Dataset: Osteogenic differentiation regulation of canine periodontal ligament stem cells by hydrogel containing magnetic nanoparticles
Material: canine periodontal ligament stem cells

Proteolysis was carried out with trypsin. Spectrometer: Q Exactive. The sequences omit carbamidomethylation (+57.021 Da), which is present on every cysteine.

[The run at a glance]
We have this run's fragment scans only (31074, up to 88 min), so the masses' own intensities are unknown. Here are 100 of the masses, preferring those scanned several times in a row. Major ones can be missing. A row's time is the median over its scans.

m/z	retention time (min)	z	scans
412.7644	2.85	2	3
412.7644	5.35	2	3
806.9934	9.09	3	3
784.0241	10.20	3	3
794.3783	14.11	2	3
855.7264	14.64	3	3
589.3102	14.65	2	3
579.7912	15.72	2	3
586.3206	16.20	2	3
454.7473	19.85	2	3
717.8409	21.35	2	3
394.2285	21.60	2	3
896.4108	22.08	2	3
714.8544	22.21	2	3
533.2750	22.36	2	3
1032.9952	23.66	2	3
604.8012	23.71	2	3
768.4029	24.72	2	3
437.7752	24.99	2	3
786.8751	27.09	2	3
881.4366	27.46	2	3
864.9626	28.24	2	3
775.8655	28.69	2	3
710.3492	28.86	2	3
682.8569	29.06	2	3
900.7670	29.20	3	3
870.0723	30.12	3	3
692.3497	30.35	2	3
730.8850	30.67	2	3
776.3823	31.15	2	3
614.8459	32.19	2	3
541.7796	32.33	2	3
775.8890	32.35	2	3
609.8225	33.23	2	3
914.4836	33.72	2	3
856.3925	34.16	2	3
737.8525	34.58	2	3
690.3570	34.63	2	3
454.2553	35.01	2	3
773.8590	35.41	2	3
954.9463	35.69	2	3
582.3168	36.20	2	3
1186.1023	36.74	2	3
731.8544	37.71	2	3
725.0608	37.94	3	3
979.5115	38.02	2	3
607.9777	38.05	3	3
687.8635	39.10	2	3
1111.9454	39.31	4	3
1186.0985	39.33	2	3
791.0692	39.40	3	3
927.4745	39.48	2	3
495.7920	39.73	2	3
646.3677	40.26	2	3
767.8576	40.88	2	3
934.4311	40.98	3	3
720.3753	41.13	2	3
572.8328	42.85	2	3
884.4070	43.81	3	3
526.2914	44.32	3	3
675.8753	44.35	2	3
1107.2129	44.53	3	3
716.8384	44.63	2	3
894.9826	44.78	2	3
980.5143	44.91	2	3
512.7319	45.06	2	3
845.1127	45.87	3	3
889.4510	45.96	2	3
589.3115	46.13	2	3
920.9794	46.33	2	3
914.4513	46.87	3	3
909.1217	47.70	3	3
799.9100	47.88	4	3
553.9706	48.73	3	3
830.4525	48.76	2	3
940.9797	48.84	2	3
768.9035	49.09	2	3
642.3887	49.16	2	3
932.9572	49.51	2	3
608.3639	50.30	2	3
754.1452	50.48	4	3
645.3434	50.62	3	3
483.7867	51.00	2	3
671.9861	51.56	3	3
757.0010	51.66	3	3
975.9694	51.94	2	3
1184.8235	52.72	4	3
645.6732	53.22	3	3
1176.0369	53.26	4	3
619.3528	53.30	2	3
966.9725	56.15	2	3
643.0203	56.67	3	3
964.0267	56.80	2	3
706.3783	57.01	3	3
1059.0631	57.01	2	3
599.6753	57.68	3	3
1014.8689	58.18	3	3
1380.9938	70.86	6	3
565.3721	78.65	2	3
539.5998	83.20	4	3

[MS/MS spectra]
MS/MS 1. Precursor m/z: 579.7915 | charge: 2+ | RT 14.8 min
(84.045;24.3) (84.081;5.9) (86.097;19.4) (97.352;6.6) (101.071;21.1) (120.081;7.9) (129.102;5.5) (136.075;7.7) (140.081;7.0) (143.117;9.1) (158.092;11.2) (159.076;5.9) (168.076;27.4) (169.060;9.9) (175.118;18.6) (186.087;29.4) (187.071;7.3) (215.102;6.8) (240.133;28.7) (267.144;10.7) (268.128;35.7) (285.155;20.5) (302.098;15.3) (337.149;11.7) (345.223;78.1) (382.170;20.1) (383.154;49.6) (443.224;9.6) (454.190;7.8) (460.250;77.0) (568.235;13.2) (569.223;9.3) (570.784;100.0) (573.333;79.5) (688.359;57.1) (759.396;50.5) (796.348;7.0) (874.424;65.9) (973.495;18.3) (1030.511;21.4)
Possible peptides:
1. QGVDADIN(+0.98)GLR (0.99)
From: Keratin, type I cytoskeletal 9 (KRT9, P35527, Homo sapiens) (or a close relative), a common contaminant
Fragment ions: precursor-H2O++ (570.784) | y5+ (573.333) | y3+ (345.223) | y4+ (460.250) | y8+ (874.424) | y6+ (688.359) | y7+ (759.396) | b4-NH3+ (383.154) | b3-NH3+ (268.128) | b2+ (186.087) | b2-H2O+ (168.076) | immonium Q-NH3 (84.045) | y10+ (1030.511) | a1+ (101.071) | b3+ (285.155) | b4-H2O+ (382.170) | immonium L/I (86.097) | y1+ (175.118) | y9+ (973.495) | int. DAD (302.098) | b6-H2O+ (568.235) | a2+ (158.092) | b3-H2O+ (267.144) | b2-NH3+ (169.060) | y4-NH3+ (443.224) | b6-NH3+ (569.223) | b5-NH3+ (454.190) | int. DA (187.071) | b8-H2O+ (796.348) | int. VD (215.102) | int. DA-CO (159.076)

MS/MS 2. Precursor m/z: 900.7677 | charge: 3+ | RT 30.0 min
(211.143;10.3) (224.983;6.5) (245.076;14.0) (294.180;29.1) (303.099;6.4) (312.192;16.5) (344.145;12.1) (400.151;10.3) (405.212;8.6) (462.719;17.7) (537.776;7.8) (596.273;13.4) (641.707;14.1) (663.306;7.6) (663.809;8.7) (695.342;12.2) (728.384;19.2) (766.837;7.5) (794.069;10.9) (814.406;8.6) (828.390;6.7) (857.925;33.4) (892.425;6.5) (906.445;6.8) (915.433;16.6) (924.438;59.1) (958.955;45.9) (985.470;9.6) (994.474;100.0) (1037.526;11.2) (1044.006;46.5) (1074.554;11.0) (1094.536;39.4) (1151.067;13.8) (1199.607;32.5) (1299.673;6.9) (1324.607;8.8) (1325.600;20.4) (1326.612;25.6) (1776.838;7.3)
Possible peptides:
1. (+42.01)-MEPLTVASDSGDRPGAPATSGLSASQR (0.90)
From: Guided entry of tail-anchored proteins factor (CAMLG, A0A8C0ML22)
Fragment ions: y21++ (994.474) | y22++ (1044.006) | y20++ (958.955) | y23++ (1094.536) | y18++ (857.925) | y25++ (1199.607) | int. PLT-H2O (294.180) | y15++ (728.384) | y19++ (915.433) | int. PLT (312.192) | y24++ (1151.067) | b5-H2O+ (596.273) | b6-H2O+ (695.342) | y11+ (1074.554) | b3+ (400.151) | int. PL (211.143) | y21-H2O++ (985.470) | y17++ (814.406) | y11++ (537.776) | b18-H2O+ (1776.838) | y14+ (1299.673) | y19-H2O++ (906.445) | b2+ (303.099)

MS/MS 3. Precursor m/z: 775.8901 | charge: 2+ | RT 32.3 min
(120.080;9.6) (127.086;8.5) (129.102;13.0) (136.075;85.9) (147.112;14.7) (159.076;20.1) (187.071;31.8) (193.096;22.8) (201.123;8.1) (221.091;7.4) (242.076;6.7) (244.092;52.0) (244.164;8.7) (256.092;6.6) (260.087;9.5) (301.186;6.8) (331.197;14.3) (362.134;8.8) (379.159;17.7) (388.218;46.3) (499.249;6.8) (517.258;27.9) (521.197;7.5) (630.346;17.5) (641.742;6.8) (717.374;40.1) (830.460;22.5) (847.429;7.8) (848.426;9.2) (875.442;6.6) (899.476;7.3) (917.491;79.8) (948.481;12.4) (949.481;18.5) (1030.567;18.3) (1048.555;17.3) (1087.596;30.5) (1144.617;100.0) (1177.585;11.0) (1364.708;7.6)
Possible peptides:
1. DAGYGGLSLSIEGPSK (0.99)
From: Filamin A (FLNA, A0A8C0TBZ3)
Fragment ions: y12+ (1144.617) | immonium Y (136.075) | y9+ (917.491) | b3+ (244.092) | y4+ (388.218) | y7+ (717.374) | b2+ (187.071) | y11+ (1087.596) | y5+ (517.258) | int. GY-CO (193.096) | y8+ (830.460) | a2+ (159.076) | y10+ (1030.567) | y6+ (630.346) | y1+ (147.112) | y3+ (331.197) | y1-H2O+ (129.102) | int. LS (201.123) | y14+ (1364.708) | b6+ (521.197) | int. GY (221.091) | y9-H2O+ (899.476) | y5-H2O+ (499.249)

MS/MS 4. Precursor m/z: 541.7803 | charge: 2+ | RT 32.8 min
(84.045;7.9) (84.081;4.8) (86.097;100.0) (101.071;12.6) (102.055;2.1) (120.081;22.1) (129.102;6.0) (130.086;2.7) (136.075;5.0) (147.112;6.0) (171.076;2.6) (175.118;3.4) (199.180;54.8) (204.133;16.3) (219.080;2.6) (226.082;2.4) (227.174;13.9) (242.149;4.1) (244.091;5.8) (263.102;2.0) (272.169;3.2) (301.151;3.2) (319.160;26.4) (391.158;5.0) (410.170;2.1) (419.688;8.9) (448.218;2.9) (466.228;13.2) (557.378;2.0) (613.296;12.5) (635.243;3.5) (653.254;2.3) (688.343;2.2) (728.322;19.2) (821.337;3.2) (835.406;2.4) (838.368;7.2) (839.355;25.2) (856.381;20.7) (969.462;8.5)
Possible peptides:
1. LLQDFFN(+0.98)GK (0.99)
From: Heat shock cognate 71 kDa protein (LOC119873859, A0A8C0SFV4)
Fragment ions: immonium L/I (86.097) | a2+ (199.180) | y3+ (319.160) | y7-NH3+ (839.355) | immonium F (120.081) | y7+ (856.381) | y6+ (728.322) | y2+ (204.133) | b2+ (227.174) | y4+ (466.228) | immonium Q (101.071) | y5+ (613.296) | y7-H2O++ (419.688) | y8+ (969.462) | immonium Q-NH3 (84.045) | y7-H2O+ (838.368) | y1+ (147.112) | y1-H2O+ (129.102) | int. QD (244.091) | int. QDF (391.158) | immonium K-NH3 (84.081) | int. LQ (242.149) | y3-H2O+ (301.151) | y4-H2O+ (448.218) | y1-NH3+ (130.086) | int. DFF (410.170) | int. DF (263.102)

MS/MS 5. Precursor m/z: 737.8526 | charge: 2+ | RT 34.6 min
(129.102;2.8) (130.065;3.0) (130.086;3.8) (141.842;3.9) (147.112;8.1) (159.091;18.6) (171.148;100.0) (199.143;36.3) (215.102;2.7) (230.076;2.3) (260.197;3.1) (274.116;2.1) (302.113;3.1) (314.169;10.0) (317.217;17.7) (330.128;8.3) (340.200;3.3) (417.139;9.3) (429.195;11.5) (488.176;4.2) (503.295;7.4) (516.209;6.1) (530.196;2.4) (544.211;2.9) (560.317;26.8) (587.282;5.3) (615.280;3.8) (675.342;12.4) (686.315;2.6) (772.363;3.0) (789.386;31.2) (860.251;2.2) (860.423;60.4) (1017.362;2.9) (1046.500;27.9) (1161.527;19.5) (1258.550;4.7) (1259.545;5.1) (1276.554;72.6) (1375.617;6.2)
Possible peptides:
1. VVDDWANDGWGLK (0.99)
From: Calnexin (CANX, P24643)
Fragment ions: a2+ (171.148) | y11+ (1276.554) | y8+ (860.423) | b2+ (199.143) | y7+ (789.386) | y9+ (1046.500) | y5+ (560.317) | y10+ (1161.527) | immonium W (159.091) | y3+ (317.217) | y6+ (675.342) | b4+ (429.195) | b3+ (314.169) | int. DDW (417.139) | int. VDD (330.128) | y1+ (147.112) | y4+ (503.295) | y12+ (1375.617) | int. VDDW (516.209) | a5+ (587.282) | y11-H2O+ iso1 (1259.545) | y11-H2O+ (1258.550) | int. DDWA (488.176) | b5+ (615.280) | y1-NH3+ (130.086) | int. DW (302.113) | y2+ (260.197) | y7-NH3+ (772.363) | y1-H2O+ (129.102) | int. VD (215.102) | b6+ (686.315) | int. ND (230.076) | int. DW-CO (274.116)

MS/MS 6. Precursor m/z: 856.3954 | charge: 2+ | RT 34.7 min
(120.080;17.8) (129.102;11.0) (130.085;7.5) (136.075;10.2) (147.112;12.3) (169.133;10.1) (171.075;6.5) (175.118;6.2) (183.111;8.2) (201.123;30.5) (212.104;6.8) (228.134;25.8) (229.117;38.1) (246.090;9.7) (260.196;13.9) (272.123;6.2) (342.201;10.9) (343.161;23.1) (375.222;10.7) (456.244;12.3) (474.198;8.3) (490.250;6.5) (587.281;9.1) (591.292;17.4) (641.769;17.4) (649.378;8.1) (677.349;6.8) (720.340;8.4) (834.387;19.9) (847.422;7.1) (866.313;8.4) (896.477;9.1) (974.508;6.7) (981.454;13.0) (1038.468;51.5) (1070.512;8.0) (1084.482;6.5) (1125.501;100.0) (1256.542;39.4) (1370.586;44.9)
Possible peptides:
1. IDINMSGFNETDDLK (0.99)
From: Plastin-3 (PLS3, A0A8I3P7Y0)
Fragment ions: y10+ (1125.501) | y9+ (1038.468) | y12+ (1370.586) | y11+ (1256.542) | b2+ (229.117) | a2+ (201.123) | int. IN (228.134) | int. DIN (343.161) | y7+ (834.387) | immonium F (120.080) | y5+ (591.292) | y2+ (260.196) | y8+ (981.454) | b4+ (456.244) | y1+ (147.112) | y1-H2O+ (129.102) | b3+ (342.201) | y3+ (375.222) | int. NM (246.090) | b5+ (587.281) | y6+ (720.340) | int. DINM (474.198) | y1-NH3+ (130.085) | y4+ (490.250)

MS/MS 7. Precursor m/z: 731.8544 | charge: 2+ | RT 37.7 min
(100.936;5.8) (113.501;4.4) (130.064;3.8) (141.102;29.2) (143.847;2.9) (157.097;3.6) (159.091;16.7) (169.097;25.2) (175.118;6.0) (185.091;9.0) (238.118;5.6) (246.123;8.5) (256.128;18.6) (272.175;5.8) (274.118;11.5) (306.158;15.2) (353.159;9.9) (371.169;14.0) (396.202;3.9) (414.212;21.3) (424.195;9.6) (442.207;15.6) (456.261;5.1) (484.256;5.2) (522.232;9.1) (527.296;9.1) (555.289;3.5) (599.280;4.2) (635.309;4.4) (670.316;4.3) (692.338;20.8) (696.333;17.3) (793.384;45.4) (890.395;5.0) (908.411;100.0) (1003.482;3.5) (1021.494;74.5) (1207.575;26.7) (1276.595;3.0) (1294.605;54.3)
Possible peptides:
1. APSWIDTGLSEMR (0.99)
From: Alpha-crystallin B chain (CRYAB, A0A8C0Q8G4)
Fragment ions: y8+ (908.411) | y9+ (1021.494) | y11+ (1294.605) | y7+ (793.384) | a2+ (141.102) | y10+ (1207.575) | b2+ (169.097) | a4+ (414.212) | y6+ (692.338) | b3+ (256.128) | y12++ (696.333) | immonium W (159.091) | b4+ (442.207) | y2+ (306.158) | int. PSW (371.169) | int. SW (274.118) | int. PSW-H2O (353.159) | b4-H2O+ (424.195) | y4+ (522.232) | a5+ (527.296) | int. PS (185.091) | int. SW-CO (246.123) | y1+ (175.118) | b3-H2O+ (238.118) | int. PSWI (484.256) | y8-H2O+ (890.395) | b6+ (670.316) | int. PSWID (599.280) | int. PS-CO (157.097) | y9-H2O+ (1003.482) | b5+ (555.289) | y11-H2O+ (1276.595)

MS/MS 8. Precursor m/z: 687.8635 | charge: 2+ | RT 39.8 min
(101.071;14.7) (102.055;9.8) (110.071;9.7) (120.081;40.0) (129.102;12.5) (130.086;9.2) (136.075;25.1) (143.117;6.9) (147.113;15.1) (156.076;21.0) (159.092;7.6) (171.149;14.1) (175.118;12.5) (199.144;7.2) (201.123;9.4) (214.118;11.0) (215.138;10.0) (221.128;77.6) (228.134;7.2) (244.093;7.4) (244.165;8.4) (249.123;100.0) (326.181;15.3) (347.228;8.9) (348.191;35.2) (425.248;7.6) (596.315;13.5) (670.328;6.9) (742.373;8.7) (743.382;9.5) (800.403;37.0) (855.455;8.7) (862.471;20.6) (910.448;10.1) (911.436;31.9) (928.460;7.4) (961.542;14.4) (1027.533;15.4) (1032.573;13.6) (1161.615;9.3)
Possible peptides:
1. VNEAVECLLSLK (0.90)
From: Bifunctional glutamate/proline--tRNA ligase (EPRS1, A0A8P0SFT2)
Fragment ions: y7+ (862.471) | y1+ (147.113) | y8+ (961.542) | y9+ (1032.573) | y1-H2O+ (129.102) | b2+ (214.118) | immonium E (102.055) | y10+ (1161.615) | y1-NH3+ (130.086) | y3+ (347.228)

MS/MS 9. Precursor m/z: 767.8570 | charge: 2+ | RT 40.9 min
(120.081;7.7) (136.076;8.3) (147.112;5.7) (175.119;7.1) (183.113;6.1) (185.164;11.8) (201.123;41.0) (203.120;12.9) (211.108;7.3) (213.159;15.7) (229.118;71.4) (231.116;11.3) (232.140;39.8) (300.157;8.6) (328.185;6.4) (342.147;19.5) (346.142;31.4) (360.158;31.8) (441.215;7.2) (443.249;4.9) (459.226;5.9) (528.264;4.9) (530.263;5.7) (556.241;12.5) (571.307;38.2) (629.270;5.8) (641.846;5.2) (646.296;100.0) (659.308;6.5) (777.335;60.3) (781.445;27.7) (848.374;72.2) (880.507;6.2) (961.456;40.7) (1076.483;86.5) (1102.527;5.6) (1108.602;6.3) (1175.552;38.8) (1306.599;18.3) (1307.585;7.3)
Possible peptides:
1. EVMVDLAMPMADGR (0.99)
From: Prostacyclin synthase (PTGIS, A0A8I3PJM8)
Fragment ions: y6+ (646.296) | y10+ (1076.483) | y8+ (848.374) | b2+ (229.118) | y7+ (777.335) | a2+ (201.123) | y9+ (961.456) | y2+ (232.140) | y11+ (1175.552) | b3+ (360.158) | int. MVD (346.142) | b3-H2O+ (342.147) | y12+ (1306.599) | int. VM-CO (203.120) | b5-H2O+ (556.241) | int. VM (231.116) | int. DLA (300.157) | b2-H2O+ (211.108) | b4-H2O+ (441.215) | y1+ (175.119) | int. VDL (328.185) | b4+ (459.226) | y6-NH3+ (629.270)

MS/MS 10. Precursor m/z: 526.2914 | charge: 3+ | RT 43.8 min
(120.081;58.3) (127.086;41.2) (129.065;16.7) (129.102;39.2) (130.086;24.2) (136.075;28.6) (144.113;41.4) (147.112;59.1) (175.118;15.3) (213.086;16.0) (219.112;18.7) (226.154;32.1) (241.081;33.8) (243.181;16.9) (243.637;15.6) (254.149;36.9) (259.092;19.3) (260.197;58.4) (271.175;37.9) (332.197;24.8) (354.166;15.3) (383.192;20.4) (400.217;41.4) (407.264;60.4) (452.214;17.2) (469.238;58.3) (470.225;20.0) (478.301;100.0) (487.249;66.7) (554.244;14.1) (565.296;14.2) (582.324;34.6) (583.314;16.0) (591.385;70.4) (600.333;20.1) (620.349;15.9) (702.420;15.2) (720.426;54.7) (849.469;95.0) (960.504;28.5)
Possible peptides:
1. (+43.01)-KVESLQEEIAFLK (0.70)
2. K(+43.01)VESLQEEIAFLK (0.20)
Same sequence; the site is what is uncertain.
From: Vimentin (VIM, A0A8C0N8E3)
Fragment ions (top candidate): y4+ (478.301) | y7+ (849.469) | y5+ (591.385) | b4+ (487.249) | y3+ (407.264) | y1+ (147.112) | y2+ (260.197) | immonium F (120.081) | b4-H2O+ (469.238) | y6+ (720.426) | a1+ (144.113) | b3+ (400.217) | b2-H2O++ (127.086) | y1-H2O+ (129.102) | b2+ (271.175) | b2-NH3+ (254.149) | b5-H2O+ (582.324) | int. EE-H2O (241.081) | y8-NH3+ (960.504) | int. IAF (332.197) | y1-NH3+ (130.086) | b3-NH3+ (383.192) | b5+ (600.333) | b4-NH3+ (470.225) | int. EE (259.092) | int. AF (219.112) | a2+ (243.181) | y6-H2O+ (702.420)

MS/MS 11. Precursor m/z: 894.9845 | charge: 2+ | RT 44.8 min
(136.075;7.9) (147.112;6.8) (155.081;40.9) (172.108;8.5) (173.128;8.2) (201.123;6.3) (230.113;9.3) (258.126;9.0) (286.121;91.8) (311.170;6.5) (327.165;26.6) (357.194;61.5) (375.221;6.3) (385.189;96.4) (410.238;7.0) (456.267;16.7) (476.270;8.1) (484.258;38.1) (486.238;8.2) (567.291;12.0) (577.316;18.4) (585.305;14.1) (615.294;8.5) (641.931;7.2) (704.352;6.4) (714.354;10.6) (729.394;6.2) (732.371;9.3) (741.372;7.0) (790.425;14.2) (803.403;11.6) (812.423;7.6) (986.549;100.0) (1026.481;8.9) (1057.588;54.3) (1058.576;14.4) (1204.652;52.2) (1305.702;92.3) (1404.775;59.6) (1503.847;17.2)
Possible peptides:
1. PGMVVTFAPVNVTTEVK (0.99)
From: Elongation factor 1-alpha (A0A8C0SL89)
Fragment ions: y9+ (986.549) | b4+ (385.189) | y12+ (1305.702) | b3+ (286.121) | a4+ (357.194) | y13+ (1404.775) | y10+ (1057.588) | y11+ (1204.652) | b2+ (155.081) | b5+ (484.258) | y5+ (577.316) | y14+ (1503.847) | y7+ (790.425) | b6+ (585.305) | b6-H2O+ (567.291) | b8+ (803.403) | b7+ (732.371) | a3+ (258.126) | int. VT-CO (173.128) | y4+ (476.270) | int. PVNV (410.238) | y1+ (147.112) | int. PVN (311.170) | int. VT (201.123) | y3+ (375.221)

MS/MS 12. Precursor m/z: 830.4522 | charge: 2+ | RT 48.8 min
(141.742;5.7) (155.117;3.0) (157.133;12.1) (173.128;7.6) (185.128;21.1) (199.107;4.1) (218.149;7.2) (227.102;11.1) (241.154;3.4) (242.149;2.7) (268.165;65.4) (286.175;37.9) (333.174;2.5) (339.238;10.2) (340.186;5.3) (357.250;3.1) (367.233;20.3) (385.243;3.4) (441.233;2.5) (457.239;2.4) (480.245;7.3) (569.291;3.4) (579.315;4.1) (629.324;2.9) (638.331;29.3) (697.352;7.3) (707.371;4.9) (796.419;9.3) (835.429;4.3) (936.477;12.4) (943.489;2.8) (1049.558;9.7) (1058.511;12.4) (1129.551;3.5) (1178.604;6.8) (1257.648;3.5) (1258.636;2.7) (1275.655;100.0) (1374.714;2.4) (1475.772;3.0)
Possible peptides:
1. ALTVPELTQQVFDAK (0.99)
From: Tubulin beta chain (TUBB, A0A8I3MY05)
Fragment ions: y11+ (1275.655) | b3-H2O+ (268.165) | b3+ (286.175) | y11++ (638.331) | b2+ (185.128) | b4-H2O+ (367.233) | y8+ (936.477) | a2+ (157.133) | int. PE (227.102) | y9+ (1049.558) | y4+ (480.245) | int. PELTQQ (697.352) | y2+ (218.149) | y10+ (1178.604) | int. PEL (340.186) | y6+ (707.371) | y7+ (835.429) | int. PE-CO (199.107) | y5+ (579.315) | y11-H2O+ (1257.648) | b4+ (385.243) | int. PELTQ (569.291) | a4+ (357.250) | y13+ (1475.772) | y11-H2O++ (629.324) | y11-NH3+ (1258.636) | int. PELT (441.233) | y3+ (333.174) | int. TQQV (457.239) | y12+ (1374.714)

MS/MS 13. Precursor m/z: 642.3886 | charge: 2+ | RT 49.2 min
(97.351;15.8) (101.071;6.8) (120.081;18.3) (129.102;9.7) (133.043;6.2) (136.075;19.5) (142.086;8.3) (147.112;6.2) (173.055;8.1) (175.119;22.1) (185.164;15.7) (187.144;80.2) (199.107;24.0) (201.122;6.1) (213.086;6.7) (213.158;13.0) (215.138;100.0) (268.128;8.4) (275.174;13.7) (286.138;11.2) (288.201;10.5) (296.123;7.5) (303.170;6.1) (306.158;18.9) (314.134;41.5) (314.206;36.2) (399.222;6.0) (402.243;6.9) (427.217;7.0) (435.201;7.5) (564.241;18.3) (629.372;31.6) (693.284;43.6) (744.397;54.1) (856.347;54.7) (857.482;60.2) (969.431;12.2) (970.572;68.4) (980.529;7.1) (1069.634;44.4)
Possible peptides:
1. TLVLLDNLNLR (0.99)
From: Dolichyl-diphosphooligosaccharide--protein glycosyltransferase 48 kDa subunit (DDOST, Q05052)
Fragment ions: b2+ (215.138) | a2+ (187.144) | y8+ (970.572) | y7+ (857.482) | y6+ (744.397) | y9+ (1069.634) | b3+ (314.206) | y5+ (629.372) | y1+ (175.119) | int. LV-CO (185.164) | int. LV (213.158) | y2+ (288.201) | y3+ (402.243)

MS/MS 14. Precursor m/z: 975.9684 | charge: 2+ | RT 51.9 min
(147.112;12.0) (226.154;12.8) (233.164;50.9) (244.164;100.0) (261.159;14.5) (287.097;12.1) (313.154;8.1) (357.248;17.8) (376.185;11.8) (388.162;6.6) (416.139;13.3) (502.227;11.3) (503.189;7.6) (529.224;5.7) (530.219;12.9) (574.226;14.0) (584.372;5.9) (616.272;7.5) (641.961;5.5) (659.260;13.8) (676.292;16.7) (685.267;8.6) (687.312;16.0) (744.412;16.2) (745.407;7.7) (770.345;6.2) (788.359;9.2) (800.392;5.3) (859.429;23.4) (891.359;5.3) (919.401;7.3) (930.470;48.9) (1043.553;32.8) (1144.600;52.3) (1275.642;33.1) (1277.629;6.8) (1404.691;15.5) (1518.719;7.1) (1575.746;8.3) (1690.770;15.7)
Possible peptides:
1. FLDGNEMTLADCNLLPK (0.99)
From: Chloride intracellular channel protein (A0A8C0PSU8)
Fragment ions: y2+ (244.164) | y10+ (1144.600) | a2+ (233.164) | y8+ (930.470) | y11+ (1275.642) | y9+ (1043.553) | y7+ (859.429) | y3+ (357.248) | b6+ (676.292) | y6+ (744.412) | y15+ (1690.770) | y12+ (1404.691) | b2+ (261.159) | b6-NH3+ (659.260) | int. DGNE (416.139) | b5-NH3+ (530.219) | y2-H2O+ (226.154) | int. DGN (287.097) | y1+ (147.112) | b3+ (376.185) | y14+ (1575.746) | int. DCNL (503.189) | y13+ (1518.719) | int. CNL (388.162) | y5+ (584.372) | b8-NH3+ (891.359)

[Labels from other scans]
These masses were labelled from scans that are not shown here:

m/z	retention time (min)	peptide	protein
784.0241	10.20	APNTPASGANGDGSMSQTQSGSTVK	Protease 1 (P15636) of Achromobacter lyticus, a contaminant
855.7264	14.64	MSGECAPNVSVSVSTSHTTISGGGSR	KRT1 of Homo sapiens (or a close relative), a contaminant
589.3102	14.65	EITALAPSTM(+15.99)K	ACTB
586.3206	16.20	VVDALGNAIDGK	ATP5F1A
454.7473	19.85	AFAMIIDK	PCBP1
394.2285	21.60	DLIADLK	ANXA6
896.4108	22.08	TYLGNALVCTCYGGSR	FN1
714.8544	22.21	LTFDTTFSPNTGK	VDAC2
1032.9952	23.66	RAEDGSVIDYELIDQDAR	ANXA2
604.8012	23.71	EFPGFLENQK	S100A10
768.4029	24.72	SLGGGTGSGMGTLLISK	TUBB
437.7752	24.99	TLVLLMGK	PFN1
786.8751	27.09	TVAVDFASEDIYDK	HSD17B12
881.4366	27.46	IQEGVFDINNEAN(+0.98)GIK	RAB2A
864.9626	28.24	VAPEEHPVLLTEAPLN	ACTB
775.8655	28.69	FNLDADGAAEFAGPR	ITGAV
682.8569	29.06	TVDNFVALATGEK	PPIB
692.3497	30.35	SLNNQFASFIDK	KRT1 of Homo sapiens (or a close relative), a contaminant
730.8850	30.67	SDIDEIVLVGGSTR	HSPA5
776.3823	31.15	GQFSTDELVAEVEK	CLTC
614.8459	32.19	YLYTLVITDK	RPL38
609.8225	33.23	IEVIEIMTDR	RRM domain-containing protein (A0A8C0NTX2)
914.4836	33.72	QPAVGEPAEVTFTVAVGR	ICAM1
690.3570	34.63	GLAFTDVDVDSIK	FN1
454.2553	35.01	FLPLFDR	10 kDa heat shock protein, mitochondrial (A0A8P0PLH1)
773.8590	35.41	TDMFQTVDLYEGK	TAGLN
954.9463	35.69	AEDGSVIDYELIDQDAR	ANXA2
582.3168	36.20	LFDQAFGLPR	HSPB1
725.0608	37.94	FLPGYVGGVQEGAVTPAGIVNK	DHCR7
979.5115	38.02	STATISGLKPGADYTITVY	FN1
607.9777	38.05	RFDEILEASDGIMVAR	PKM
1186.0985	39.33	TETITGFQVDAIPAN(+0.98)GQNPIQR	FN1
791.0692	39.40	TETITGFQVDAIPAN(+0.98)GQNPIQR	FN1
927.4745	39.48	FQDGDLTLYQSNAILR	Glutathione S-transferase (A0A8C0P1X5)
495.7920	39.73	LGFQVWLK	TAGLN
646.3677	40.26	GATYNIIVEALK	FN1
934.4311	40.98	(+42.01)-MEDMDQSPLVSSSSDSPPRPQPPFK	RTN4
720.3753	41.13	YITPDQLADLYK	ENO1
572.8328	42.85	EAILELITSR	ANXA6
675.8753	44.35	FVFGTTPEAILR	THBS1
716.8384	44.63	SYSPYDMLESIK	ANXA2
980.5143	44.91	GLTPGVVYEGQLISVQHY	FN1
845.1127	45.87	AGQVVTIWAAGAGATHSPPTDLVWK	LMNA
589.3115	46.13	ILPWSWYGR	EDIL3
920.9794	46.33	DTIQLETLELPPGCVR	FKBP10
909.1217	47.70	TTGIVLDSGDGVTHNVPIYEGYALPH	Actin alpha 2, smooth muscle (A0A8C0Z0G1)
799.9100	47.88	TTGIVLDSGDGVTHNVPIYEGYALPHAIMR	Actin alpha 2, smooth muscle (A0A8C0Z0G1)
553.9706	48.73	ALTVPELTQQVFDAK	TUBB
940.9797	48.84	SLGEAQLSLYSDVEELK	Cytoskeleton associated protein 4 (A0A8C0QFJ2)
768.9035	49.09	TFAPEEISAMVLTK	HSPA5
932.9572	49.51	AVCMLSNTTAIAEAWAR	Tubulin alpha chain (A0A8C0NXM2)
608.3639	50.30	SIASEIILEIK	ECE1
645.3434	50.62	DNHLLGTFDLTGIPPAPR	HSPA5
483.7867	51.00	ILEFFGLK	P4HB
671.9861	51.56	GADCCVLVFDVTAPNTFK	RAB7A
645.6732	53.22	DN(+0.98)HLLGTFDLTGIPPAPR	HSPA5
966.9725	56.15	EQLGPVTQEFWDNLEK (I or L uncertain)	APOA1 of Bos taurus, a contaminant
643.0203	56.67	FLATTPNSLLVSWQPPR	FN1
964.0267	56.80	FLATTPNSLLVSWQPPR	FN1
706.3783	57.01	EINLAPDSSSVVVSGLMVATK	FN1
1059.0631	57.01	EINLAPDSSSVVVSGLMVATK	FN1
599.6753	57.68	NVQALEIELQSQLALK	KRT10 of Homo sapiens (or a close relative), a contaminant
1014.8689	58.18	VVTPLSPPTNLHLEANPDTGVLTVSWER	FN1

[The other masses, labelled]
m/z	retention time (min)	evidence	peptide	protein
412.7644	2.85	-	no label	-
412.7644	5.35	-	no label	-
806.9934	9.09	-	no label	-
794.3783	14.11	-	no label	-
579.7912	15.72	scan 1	QGVDADIN(+0.98)GLR	KRT9 of Homo sapiens (or a close relative), a contaminant
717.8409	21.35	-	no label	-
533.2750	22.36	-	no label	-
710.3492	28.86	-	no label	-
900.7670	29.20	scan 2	(+42.01)-MEPLTVASDSGDRPGAPATSGLSASQR	CAMLG
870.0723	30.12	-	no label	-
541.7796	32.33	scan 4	LLQDFFN(+0.98)GK	Heat shock cognate 71 kDa protein (A0A8C0SFV4)
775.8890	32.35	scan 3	DAGYGGLSLSIEGPSK	FLNA
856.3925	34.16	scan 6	IDINMSGFNETDDLK	PLS3
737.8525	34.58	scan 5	VVDDWANDGWGLK	CANX
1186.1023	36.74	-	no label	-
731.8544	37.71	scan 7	APSWIDTGLSEMR	CRYAB
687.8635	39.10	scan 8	VNEAVECLLSLK	EPRS1
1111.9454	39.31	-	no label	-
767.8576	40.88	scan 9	EVMVDLAMPMADGR	PTGIS
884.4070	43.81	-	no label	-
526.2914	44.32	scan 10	(+43.01)-KVESLQEEIAFLK (site uncertain)	VIM
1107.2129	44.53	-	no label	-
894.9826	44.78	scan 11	PGMVVTFAPVNVTTEVK	Elongation factor 1-alpha (A0A8C0SL89)
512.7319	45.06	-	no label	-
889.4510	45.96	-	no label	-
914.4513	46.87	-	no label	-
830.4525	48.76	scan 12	ALTVPELTQQVFDAK	TUBB
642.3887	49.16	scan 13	TLVLLDNLNLR	DDOST
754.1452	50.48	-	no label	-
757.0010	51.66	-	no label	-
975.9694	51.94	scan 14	FLDGNEMTLADCNLLPK	Chloride intracellular channel protein (A0A8C0PSU8)
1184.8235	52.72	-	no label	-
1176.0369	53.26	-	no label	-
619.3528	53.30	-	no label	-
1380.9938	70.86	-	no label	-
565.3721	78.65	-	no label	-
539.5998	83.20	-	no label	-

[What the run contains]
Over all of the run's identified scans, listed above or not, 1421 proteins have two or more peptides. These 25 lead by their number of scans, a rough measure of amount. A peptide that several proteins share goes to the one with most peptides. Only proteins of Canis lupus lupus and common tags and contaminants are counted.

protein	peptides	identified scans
Fibronectin (FN1, Q28275)	118	476
Alpha-2-macroglobulin (A2M, Q7SIH1, Bos taurus), a common contaminant	96	285
Vimentin (VIM, A0A8C0N8E3)	46	276
Actin, cytoplasmic 1 (ACTB, O18840)	39	254
Myosin-9 (MYH9, Q258K2)	118	247
AHNAK nucleoprotein (AHNAK, A0A8C0MJ24)	126	148
Filamin A (FLNA, A0A8C0TBZ3)	82	145
Protease 1 (P15636, Achromobacter lyticus), a common contaminant	16	134
Plectin (PLEC, A0A8I3MZG2)	105	131
Actin alpha 2, smooth muscle (A0A8C0Z0G1)	27	118
Annexin A2 (ANXA2, Q6TEQ7)	36	108
Keratin, type II cytoskeletal 1 (KRT1, P04264, Homo sapiens), a common contaminant	31	92
Thrombospondin-1 (THBS1, A0A8I3PPU8)	37	82
Keratin, type I cytoskeletal 10 (KRT10, P13645, Homo sapiens), a common contaminant	29	78
Collagen alpha-1(XII) chain (COL12A1, A0A8P0NS68)	60	74
Myoferlin (MYOF, A0A8C0N0J5)	58	73
Endoplasmic reticulum chaperone BIP (HSPA5, A0A8C0MIT4)	27	72
Reticulon (RTN4, A0A8C0T863)	15	72
Annexin (ANXA6, A0A8C0S044)	38	70
Pyruvate kinase (PKM, A0A8C0YZD9)	27	70
Tubulin beta chain (TUBB, A0A8I3MY05)	31	69
Transgelin (TAGLN, A0A8C0RDD6)	16	68
Collagen alpha-1(I) chain (COL1A1, Q9XSJ7)	36	66
phosphopyruvate hydratase (ENO1, A0A8P0PFC0)	21	66
Filamin C (FLNC, A0A8C0SKS1)	51	63